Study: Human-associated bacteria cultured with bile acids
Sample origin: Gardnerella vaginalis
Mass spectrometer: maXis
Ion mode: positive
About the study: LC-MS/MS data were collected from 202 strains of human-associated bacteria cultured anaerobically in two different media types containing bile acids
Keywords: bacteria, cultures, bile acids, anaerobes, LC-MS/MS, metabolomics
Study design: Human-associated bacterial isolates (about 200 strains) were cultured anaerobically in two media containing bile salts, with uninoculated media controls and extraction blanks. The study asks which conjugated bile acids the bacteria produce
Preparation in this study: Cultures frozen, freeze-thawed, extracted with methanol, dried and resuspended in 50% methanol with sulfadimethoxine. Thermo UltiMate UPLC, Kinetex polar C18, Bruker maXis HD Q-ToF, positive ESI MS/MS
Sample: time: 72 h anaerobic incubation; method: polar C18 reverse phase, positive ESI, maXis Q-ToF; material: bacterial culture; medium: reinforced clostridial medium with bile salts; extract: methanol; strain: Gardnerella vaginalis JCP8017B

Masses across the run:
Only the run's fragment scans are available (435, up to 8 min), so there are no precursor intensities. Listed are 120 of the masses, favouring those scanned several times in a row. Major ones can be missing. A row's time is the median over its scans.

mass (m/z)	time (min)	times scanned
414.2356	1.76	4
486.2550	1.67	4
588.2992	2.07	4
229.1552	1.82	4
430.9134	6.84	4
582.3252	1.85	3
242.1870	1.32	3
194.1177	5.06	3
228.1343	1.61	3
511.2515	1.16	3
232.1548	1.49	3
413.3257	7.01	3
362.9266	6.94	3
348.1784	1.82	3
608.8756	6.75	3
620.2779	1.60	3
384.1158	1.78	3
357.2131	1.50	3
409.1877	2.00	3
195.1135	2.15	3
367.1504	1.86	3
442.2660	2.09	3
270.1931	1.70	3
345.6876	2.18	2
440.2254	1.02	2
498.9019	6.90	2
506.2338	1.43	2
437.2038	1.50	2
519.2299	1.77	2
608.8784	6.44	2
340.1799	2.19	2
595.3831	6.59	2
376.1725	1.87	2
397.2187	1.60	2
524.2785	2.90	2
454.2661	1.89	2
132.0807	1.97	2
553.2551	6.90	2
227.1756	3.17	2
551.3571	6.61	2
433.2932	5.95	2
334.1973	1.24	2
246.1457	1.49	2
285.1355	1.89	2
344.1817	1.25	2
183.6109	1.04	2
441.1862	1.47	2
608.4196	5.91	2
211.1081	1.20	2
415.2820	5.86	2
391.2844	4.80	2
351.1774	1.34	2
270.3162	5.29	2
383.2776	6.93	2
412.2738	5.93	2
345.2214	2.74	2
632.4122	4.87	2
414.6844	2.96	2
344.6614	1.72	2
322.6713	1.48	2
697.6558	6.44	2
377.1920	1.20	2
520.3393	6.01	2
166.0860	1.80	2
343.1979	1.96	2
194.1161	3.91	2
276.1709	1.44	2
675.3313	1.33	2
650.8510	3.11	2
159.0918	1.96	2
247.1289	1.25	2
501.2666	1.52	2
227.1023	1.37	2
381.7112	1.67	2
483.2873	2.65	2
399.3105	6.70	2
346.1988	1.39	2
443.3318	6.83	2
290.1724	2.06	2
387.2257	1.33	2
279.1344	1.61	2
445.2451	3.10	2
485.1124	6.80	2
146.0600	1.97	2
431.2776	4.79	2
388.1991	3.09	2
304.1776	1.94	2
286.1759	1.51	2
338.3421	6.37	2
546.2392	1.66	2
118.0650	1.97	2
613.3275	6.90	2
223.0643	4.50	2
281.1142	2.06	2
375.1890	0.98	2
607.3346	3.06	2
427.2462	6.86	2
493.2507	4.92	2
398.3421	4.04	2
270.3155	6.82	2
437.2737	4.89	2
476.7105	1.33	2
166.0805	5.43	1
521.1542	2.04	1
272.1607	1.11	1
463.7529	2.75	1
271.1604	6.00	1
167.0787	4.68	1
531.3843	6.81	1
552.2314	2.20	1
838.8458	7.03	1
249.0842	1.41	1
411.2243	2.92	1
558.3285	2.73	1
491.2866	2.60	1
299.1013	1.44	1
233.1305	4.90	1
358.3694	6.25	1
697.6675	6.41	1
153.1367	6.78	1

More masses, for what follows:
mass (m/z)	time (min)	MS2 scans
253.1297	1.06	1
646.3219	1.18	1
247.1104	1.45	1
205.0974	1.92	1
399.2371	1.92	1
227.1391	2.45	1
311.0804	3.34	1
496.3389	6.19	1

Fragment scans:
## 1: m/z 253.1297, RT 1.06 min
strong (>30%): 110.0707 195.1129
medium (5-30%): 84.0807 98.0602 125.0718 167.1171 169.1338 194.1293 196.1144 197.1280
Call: Tentatively Pro-His, O=C(O)C(Cc1cnc[nH]1)NC(=O)C1CCCN1 or a related isomer (C11H16N4O3, [M+H]+).
Peak formulas, by exact mass:
84.0807: C5H10N+
98.0602: C5H8NO+
110.0707: C5H8N3+
125.0718: C6H9N2O+
167.1171: C9H15N2O+ loss of C2H2N2O2
169.1338: C9H17N2O+ loss of C2N2O2
194.1293: C10H16N3O+ loss of CHNO2
195.1129: C10H15N2O2+ loss of CH2N2O
197.1280: C10H17N2O2+ loss of CN2O
Possible structures for C11H16N4O3 [M+H]+ (probability):
Pro-His, O=C(O)C(Cc1cnc[nH]1)NC(=O)C1CCCN1 0.39
Histidylproline, NC(Cc1c[nH]cn1)C(=O)N1CCCC1C(=O)O 0.06
something else 0.55

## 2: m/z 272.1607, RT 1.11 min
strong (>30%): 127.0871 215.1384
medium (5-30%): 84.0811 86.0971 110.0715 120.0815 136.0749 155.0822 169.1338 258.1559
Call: Tentatively Gly-Pro-Val, CC(C)C(NC(=O)C1CCCN1C(=O)CN)C(=O)O or a related isomer (C12H21N3O4, [M+H]+).
Peak formulas, by exact mass:
84.0811: C5H10N+
86.0971: C5H12N+
110.0715: C5H8N3+
120.0815: C8H10N+
127.0871: C6H11N2O+
136.0749: C8H10NO+
155.0822: C7H11N2O2+
169.1338: C9H17N2O+
215.1384: C10H19N2O3+ loss of C2H3NO

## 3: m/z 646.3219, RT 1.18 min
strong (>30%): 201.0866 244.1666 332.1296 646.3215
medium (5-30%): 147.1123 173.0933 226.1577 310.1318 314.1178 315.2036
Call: Tentatively CSCCC(NC(=O)C(C)NC(=O)C(N)CCC(=O)O)C(=O)NC(C)C(=O)N1CCCC1C(=O)NC(CCCCN)C(=O)O or a related isomer (C27H47N7O9S, [M+H]+). Class: Polypeptides.
Peak formulas, by exact mass:
147.1123: C6H15N2O2+
201.0866: C8H13N2O4+
244.1666: C11H22N3O3+
315.2036: C14H27N4O4+
646.3215: C27H48N7O9S+ (precursor)

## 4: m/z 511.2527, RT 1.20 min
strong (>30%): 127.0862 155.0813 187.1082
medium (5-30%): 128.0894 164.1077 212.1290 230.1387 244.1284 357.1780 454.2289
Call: Tentatively CC(NC(=O)C1CCCN1C(=O)CNC(=O)C1CC(O)CN1C(=O)C1CCCN1C(=O)CN)C(=O)O or a related isomer (C22H34N6O8, [M+H]+).
Peak formulas, by exact mass:
127.0862: C6H11N2O+
155.0813: C7H11N2O2+
164.1077: C10H14NO+
187.1082: C8H15N2O3+
212.1290: C11H18NO3+
230.1387: C11H20NO4+
244.1284: C10H18N3O4+
357.1780: C15H25N4O6+
454.2289: C20H32N5O7+ loss of C2H3NO

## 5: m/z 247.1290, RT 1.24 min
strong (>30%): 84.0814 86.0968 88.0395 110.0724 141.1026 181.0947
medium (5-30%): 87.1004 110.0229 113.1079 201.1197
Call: [M+H]+ of C10H18N2O5; probably aspartylleucine, CC(C)CC(NC(=O)C(N)CC(=O)O)C(=O)O or a near isomer. Class: Carboxylic acids and derivatives.
Peak formulas, by exact mass:
84.0814: C5H10N+
86.0968: C5H12N+
88.0395: C3H6NO2+
110.0229: C5H4NO2+
113.1079: C6H13N2+
141.1026: C7H13N2O+
Possible structures for C10H18N2O5 [M+H]+ (probability):
aspartylleucine, CC(C)CC(NC(=O)C(N)CC(=O)O)C(=O)O 0.36
Asp-Ile, CCC(C)C(NC(=O)C(N)CC(=O)O)C(=O)O 0.04
something else 0.60

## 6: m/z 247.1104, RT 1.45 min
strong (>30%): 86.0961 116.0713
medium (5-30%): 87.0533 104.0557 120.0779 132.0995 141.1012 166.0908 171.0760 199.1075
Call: Tentatively Methionylproline, CSCCC(N)C(=O)N1CCCC1C(=O)O or a related isomer (C10H18N2O3S, [M+H]+). A better scan would help confirm this.
Peak formulas, by exact mass:
86.0961: C5H12N+
116.0713: C5H10NO2+
171.0760: C7H11N2O3+ loss of C3H8S
199.1075: C9H15N2O3+ loss of CH4S

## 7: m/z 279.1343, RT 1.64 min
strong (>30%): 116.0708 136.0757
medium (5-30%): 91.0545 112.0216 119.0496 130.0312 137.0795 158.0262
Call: C14H18N2O4, [M+H]+: tyrosyl-proline or an isomer (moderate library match). NC(Cc1ccc(O)cc1)C(=O)N1CCCC1C(=O)O.
Peak formulas, by exact mass:
91.0545: C7H7+
116.0708: C5H10NO2+
119.0496: C8H7O+
136.0757: C8H10NO+

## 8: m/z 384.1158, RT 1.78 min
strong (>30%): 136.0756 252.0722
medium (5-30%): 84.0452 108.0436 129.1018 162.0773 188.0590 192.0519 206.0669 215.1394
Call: Likely S-N6-succinyladenosine, O=C(O)CC(Nc1ncnc2c1ncn2C1OC(CO)C(O)C1O)C(=O)O (C14H17N5O8, [M+H]+).
Peak formulas, by exact mass:
84.0452: C4H6NO+
108.0436: C6H6NO+
129.1018: C6H13N2O+
136.0756: C8H10NO+
162.0773: C7H8N5+
188.0590: C10H8N2O2+•
192.0519: C7H6N5O2+
Possible structures for C14H17N5O8 [M+H]+ (probability):
S-N6-succinyladenosine, O=C(O)CC(Nc1ncnc2c1ncn2C1OC(CO)C(O)C1O)C(=O)O 0.87
something else 0.13

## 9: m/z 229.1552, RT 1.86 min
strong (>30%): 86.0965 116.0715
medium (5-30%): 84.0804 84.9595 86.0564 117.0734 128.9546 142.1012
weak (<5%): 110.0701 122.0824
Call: Ion C11H21N2O3+, likely [M+H]+ of C11H20N2O3; structure open.
Peak formulas, by exact mass:
84.0804: C5H10N+
86.0965: C5H12N+
116.0715: C5H10NO2+
Possible structures for C11H20N2O3 [M+H]+ (probability):
H-Ile-Pro-OH, CCC(C)C(N)C(=O)N1CCCC1C(=O)O 0.12
Leucylproline, CC(C)CC(N)C(=O)N1CCCC1C(=O)O 0.10
something else 0.78

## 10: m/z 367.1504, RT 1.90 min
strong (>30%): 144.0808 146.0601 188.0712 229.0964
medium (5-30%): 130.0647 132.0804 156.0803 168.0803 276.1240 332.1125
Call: C17H22N2O7, [M+H]+: 1-beta-D-Glucopyranosyl-L-tryptophan or an isomer (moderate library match). NC(Cc1cn(C2OC(CO)C(O)C(O)C2O)c2ccccc12)C(=O)O.
Peak formulas, by exact mass:
130.0647: C9H8N+
132.0804: C9H10N+
144.0808: C10H10N+
146.0601: C9H8NO+
156.0803: C11H10N+
168.0803: C12H10N+
188.0712: C11H10NO2+
229.0964: C13H13N2O2+
276.1240: C15H18NO4+ loss of C2H5NO3
332.1125: C17H18NO6+ loss of H2O + NH3

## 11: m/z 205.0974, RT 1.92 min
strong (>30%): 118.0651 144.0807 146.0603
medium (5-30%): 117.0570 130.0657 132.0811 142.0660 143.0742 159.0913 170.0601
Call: Neutral formula C11H12N2O2 ([M+H]+); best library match Tryptophan, SMILES NC(Cc1c[nH]c2ccccc12)C(=O)O.
Peak formulas, by exact mass:
117.0570: C8H7N+•
118.0651: C8H8N+ (*c1c[nH]c2ccccc12)
130.0657: C9H8N+ indolylmethyl (quinolinium)
132.0811: C9H10N+ (*Cc1c[nH]c2ccccc12)
142.0660: C10H8N+ loss of CH5NO2
144.0807: C10H10N+ loss of CH3NO2
146.0603: C9H8NO+ loss of C2H5NO
159.0913: C10H11N2+ tryptophan immonium
170.0601: C11H8NO+ loss of H2O + NH3

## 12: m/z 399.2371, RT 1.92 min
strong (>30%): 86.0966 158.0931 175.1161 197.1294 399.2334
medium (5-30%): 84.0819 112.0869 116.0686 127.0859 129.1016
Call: Tentatively Pyroglutamylisoleucylarginine, CCC(C)C(NC(=O)C1CCC(=O)N1)C(=O)NC(CCCN=C(N)N)C(=O)O or a related isomer (C17H30N6O5, [M+H]+). A better scan would help confirm this.
Peak formulas, by exact mass:
86.0966: C5H12N+
112.0869: C5H10N3+
127.0859: C6H11N2O+
129.1016: C6H13N2O+
158.0931: C6H12N3O2+
197.1294: C10H17N2O2+
399.2334: C17H31N6O5+ (precursor)
Possible structures for C17H30N6O5 [M+H]+ (probability):
Pyroglutamylisoleucylarginine, CCC(C)C(NC(=O)C1CCC(=O)N1)C(=O)NC(CCCN=C(N)N)C(=O)O 0.12
CC(C)CC(NC(=O)C1CCC(=O)N1)C(=O)NC(CCCN=C(N)N)C(=O)O 0.08
something else 0.80

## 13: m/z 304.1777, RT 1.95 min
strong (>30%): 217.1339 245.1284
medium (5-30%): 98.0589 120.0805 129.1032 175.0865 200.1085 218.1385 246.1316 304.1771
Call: [M+H]+ of C15H21N5O2; probably N=C(N)NCCCC1NC(=O)C(Cc2ccccc2)NC1=O or a near isomer. Class: Carboxylic acids and derivatives.
Peak formulas, by exact mass:
120.0805: C8H10N+
129.1032: C6H13N2O+
175.0865: C10H11N2O+
217.1339: C13H17N2O+ loss of C2H5N3O
245.1284: C14H17N2O2+ loss of CH5N3
304.1771: C15H22N5O2+ (precursor)

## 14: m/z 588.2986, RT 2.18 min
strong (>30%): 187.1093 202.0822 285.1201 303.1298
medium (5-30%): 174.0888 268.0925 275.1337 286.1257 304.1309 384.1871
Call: Ion C24H42N7O10+, likely [M+H]+ of C24H41N7O10; structure open.
Peak formulas, by exact mass:
202.0822: C7H12N3O4+
268.0925: C11H14N3O5+
285.1201: C11H17N4O5+

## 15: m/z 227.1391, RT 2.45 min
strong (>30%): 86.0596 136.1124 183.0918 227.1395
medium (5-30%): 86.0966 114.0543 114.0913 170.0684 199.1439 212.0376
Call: [M+H]+ of C11H18N2O3; probably cyclo(L-Leu-L-4-Hyp), CC(C)CC1NC(=O)C2CC(O)CN2C1=O or a near isomer.
Peak formulas, by exact mass:
86.0596: C4H8NO+
86.0966: C5H12N+
114.0543: C5H8NO2+
114.0913: C6H12NO+
136.1124: C9H14N+ loss of C2H5NO3
170.0684: C7H10N2O3+•
199.1439: C10H19N2O2+ loss of CO
227.1395: C11H19N2O3+ (precursor)
Possible structures for C11H18N2O3 [M+H]+ (probability):
cyclo(L-Leu-L-4-Hyp), CC(C)CC1NC(=O)C2CC(O)CN2C1=O 0.25
CC(C)CC1NC(=O)C2C(O)CCN2C1=O 0.13
CCC(C)C1NC(=O)C2CC(O)CN2C1=O 0.05
something else 0.57

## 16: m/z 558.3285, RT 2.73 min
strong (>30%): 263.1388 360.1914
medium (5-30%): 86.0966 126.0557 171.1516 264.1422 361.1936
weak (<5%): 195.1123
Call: [M+H]+ of C29H43N5O6; probably CC(C)C(N)C(=O)NC(C(=O)N1CCCC1C(=O)N1CCCC1C(=O)NC(Cc1ccccc1)C(=O)O)C(C)C or a near isomer.
Peak formulas, by exact mass:
86.0966: C5H12N+
126.0557: C6H8NO2+
195.1123: C10H15N2O2+
263.1388: C14H19N2O3+
360.1914: C19H26N3O4+

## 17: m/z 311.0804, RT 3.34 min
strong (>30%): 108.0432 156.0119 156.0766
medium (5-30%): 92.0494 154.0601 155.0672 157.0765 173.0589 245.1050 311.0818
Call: Likely Sulfadimethoxine, COc1cc(NS(=O)(=O)c2ccc(N)cc2)nc(OC)n1 (C12H14N4O4S, [M+H]+).
Peak formulas, by exact mass:
92.0494: C6H6N+ (*c1ccc(N)cc1)
108.0432: C4H4N4+•
156.0119: C6H6NO2S+ (*S(=O)(=O)c1ccc(N)cc1)
156.0766: C6H10N3O2+ (*Nc1cc(OC)nc(OC)n1)
157.0765: C10H9N2+
311.0818: C12H15N4O4S+ (precursor)
Possible structures for C12H14N4O4S [M+H]+ (probability):
Sulfadimethoxine, COc1cc(NS(=O)(=O)c2ccc(N)cc2)nc(OC)n1 0.77
sulphamoprine, COc1cc(OC)nc(NS(=O)(=O)c2ccc(N)cc2)n1 0.09
Sulfadoxine, COc1ncnc(NS(=O)(=O)c2ccc(N)cc2)c1OC 0.05
something else 0.09

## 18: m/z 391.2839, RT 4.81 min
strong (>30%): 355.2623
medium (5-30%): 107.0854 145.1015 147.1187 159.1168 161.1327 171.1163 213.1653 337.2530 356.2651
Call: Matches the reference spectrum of cholic acid. Formula C24H40O5, ion [M+H-H2O]+, structure CC(CCC(=O)O)C1CCC2C3C(O)CC4CC(O)CCC4(C)C3CC(O)C12C. The spectrum does not separate it from CC(CCC(=O)O)C1CCC2(O)C3C(O)CC4CC(O)CCC4(C)C3CCC12C.
Peak formulas, by exact mass:
107.0854: C8H11+
145.1015: C11H13+
159.1168: C12H15+
161.1327: C12H17+
171.1163: C13H15+
337.2530: C24H33O+ loss of 3 H2O
355.2623: C24H35O2+ loss of 2 H2O

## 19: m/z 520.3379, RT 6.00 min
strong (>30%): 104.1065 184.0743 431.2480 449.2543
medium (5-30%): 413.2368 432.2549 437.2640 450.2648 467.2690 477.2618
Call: Level 3: LPC 18:2 | C26H50NO7P | [M+H]+.
Peak formulas, by exact mass:
104.1065: C5H14NO+
184.0743: C5H15NO4P+
437.2640: C21H42O7P+ loss of C5H9N

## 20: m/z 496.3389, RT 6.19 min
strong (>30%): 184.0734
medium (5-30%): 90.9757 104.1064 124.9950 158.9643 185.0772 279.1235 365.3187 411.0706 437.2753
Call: Lipid: LPC 16:0 (C24H50NO7P, [M+H]+).
Peak formulas, by exact mass:
104.1064: C5H14NO+
184.0734: C5H15NO4P+
365.3187: C20H46O3P+

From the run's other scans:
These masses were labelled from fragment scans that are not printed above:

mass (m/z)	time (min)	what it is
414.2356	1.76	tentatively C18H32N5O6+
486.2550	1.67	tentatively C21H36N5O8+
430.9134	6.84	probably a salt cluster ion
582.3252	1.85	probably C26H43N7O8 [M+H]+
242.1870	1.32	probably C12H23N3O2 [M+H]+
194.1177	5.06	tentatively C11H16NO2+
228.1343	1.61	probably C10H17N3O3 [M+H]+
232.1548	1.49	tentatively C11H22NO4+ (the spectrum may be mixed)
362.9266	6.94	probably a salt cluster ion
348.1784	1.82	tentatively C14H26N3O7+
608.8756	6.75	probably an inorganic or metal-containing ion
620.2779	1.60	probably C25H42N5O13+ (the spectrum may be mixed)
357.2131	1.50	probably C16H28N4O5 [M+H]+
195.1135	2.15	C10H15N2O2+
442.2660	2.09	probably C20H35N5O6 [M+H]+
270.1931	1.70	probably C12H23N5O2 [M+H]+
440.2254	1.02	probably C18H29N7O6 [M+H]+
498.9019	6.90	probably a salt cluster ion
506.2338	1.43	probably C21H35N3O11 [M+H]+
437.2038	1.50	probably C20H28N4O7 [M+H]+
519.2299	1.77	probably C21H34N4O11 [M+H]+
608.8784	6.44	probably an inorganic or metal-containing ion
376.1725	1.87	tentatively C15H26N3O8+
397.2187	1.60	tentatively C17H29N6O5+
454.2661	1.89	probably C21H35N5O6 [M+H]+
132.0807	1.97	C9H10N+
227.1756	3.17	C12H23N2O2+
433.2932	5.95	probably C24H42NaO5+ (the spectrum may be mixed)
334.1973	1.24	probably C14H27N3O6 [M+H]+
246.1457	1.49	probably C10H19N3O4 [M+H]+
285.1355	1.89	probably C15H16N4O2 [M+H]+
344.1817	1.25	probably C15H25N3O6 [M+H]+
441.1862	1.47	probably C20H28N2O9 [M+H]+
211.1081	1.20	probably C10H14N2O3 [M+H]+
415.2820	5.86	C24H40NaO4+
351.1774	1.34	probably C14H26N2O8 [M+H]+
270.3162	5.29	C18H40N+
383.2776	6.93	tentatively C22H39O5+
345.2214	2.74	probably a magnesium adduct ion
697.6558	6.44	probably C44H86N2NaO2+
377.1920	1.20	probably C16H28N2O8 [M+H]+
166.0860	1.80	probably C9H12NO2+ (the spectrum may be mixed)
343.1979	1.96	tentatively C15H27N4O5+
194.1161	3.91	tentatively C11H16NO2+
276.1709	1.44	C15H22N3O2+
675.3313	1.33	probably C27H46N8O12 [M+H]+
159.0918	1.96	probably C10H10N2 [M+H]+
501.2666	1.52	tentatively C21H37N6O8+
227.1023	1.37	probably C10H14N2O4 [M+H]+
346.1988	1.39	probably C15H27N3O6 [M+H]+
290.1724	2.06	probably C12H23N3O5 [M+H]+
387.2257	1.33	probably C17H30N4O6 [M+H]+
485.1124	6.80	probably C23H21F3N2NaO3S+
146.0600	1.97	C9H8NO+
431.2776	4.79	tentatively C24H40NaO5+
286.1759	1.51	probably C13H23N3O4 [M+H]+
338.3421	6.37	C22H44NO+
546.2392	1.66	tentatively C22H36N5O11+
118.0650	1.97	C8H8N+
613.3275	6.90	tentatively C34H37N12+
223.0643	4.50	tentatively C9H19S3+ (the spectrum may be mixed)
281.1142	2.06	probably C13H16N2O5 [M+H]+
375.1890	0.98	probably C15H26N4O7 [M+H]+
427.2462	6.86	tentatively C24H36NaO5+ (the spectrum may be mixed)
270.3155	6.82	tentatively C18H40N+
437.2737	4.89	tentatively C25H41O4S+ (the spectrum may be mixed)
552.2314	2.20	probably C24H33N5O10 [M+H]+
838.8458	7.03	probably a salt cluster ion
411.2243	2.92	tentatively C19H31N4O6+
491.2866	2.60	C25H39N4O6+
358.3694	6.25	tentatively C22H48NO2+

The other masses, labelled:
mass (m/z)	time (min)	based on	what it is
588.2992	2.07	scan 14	probably C24H41N7O10 [M+H]+
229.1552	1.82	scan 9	probably C11H20N2O3 [M+H]+
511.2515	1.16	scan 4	tentatively CC(NC(=O)C1CCCN1C(=O)CNC(=O)C1CC(O)CN1C(=O)C1CCCN1C(=O)CN)C(=O)O or an isomer, C22H34N6O8 [M+H]+
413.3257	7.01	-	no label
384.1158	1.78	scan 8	likely S-N6-succinyladenosine, C14H17N5O8 [M+H]+
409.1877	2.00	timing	probably [2M+H]+ of the molecule that gives 205.0974 (putatively Tryptophan)
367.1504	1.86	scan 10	tentatively 1-beta-D-Glucopyranosyl-L-tryptophan or an isomer, C17H22N2O7 [M+H]+
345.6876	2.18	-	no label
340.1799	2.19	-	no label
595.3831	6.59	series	likely an ethoxylated polymer, one of a series with steps of C2H4O
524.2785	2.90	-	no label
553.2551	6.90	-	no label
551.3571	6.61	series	likely an ethoxylated polymer, one of a series with steps of C2H4O
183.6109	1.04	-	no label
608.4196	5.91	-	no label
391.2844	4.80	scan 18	putatively cholic acid or an isomer, C24H40O5 [M+H-H2O]+
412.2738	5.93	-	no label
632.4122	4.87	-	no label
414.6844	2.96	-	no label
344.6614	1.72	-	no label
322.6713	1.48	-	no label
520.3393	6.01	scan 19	LPC 18:2, C26H50NO7P [M+H]+
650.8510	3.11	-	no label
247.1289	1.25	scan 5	likely aspartylleucine or an isomer, C10H18N2O5 [M+H]+
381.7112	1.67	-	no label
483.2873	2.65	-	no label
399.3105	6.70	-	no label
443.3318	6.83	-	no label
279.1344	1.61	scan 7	tentatively tyrosyl-proline or an isomer, C14H18N2O4 [M+H]+
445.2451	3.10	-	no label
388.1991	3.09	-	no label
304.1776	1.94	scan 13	likely N=C(N)NCCCC1NC(=O)C(Cc2ccccc2)NC1=O or an isomer, C15H21N5O2 [M+H]+
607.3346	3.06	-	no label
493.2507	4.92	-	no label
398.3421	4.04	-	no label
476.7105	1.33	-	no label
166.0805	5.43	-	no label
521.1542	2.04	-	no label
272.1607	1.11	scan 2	tentatively Gly-Pro-Val or an isomer, C12H21N3O4 [M+H]+
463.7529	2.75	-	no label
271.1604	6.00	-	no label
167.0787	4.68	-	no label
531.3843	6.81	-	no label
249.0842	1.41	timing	probably [M+Na]+ of the molecule that gives 227.1023 (C10H14N2O4)
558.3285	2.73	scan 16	likely CC(C)C(N)C(=O)NC(C(=O)N1CCCC1C(=O)N1CCCC1C(=O)NC(Cc1ccccc1)C(=O)O)C(C)C or an isomer, C29H43N5O6 [M+H]+
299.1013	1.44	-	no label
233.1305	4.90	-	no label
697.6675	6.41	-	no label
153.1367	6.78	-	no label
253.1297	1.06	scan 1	tentatively Pro-His or an isomer, C11H16N4O3 [M+H]+
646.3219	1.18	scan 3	tentatively CSCCC(NC(=O)C(C)NC(=O)C(N)CCC(=O)O)C(=O)NC(C)C(=O)N1CCCC1C(=O)NC(CCCCN)C(=O)O or an isomer, C27H47N7O9S [M+H]+
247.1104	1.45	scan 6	tentatively Methionylproline or an isomer, C10H18N2O3S [M+H]+
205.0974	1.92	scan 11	putatively Tryptophan, C11H12N2O2 [M+H]+
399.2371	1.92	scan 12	tentatively Pyroglutamylisoleucylarginine or an isomer, C17H30N6O5 [M+H]+
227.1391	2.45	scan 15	likely cyclo(L-Leu-L-4-Hyp) or an isomer, C11H18N2O3 [M+H]+
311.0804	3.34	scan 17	likely Sulfadimethoxine, C12H14N4O4S [M+H]+, often an added standard
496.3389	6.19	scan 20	LPC 16:0, C24H50NO7P [M+H]+

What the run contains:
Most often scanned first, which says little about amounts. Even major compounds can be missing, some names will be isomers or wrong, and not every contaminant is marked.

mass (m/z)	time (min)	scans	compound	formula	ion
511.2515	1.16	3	tentatively CC(NC(=O)C1CCCN1C(=O)CNC(=O)C1CC(O)CN1C(=O)C1CCCN1C(=O)CN)C(=O)O or an isomer	C22H34N6O8	[M+H]+
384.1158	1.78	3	likely S-N6-succinyladenosine	C14H17N5O8	[M+H]+
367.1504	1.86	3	tentatively 1-beta-D-Glucopyranosyl-L-tryptophan or an isomer	C17H22N2O7	[M+H]+
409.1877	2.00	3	putatively Tryptophan	C11H12N2O2	probably [2M+H]+
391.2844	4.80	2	putatively cholic acid or an isomer	C24H40O5	[M+H-H2O]+
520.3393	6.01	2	LPC 18:2	C26H50NO7P	[M+H]+
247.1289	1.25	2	likely aspartylleucine or an isomer	C10H18N2O5	[M+H]+
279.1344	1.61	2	tentatively tyrosyl-proline or an isomer	C14H18N2O4	[M+H]+
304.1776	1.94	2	likely N=C(N)NCCCC1NC(=O)C(Cc2ccccc2)NC1=O or an isomer	C15H21N5O2	[M+H]+
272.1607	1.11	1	tentatively Gly-Pro-Val or an isomer	C12H21N3O4	[M+H]+
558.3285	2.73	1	likely CC(C)C(N)C(=O)NC(C(=O)N1CCCC1C(=O)N1CCCC1C(=O)NC(Cc1ccccc1)C(=O)O)C(C)C or an isomer	C29H43N5O6	[M+H]+
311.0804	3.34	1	likely Sulfadimethoxine, often an added standard	C12H14N4O4S	[M+H]+
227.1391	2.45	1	likely cyclo(L-Leu-L-4-Hyp) or an isomer	C11H18N2O3	[M+H]+
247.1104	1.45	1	tentatively Methionylproline or an isomer	C10H18N2O3S	[M+H]+
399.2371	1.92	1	tentatively Pyroglutamylisoleucylarginine or an isomer	C17H30N6O5	[M+H]+
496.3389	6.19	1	LPC 16:0	C24H50NO7P	[M+H]+
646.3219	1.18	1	tentatively CSCCC(NC(=O)C(C)NC(=O)C(N)CCC(=O)O)C(=O)NC(C)C(=O)N1CCCC1C(=O)NC(CCCCN)C(=O)O or an isomer	C27H47N7O9S	[M+H]+
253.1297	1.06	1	tentatively Pro-His or an isomer	C11H16N4O3	[M+H]+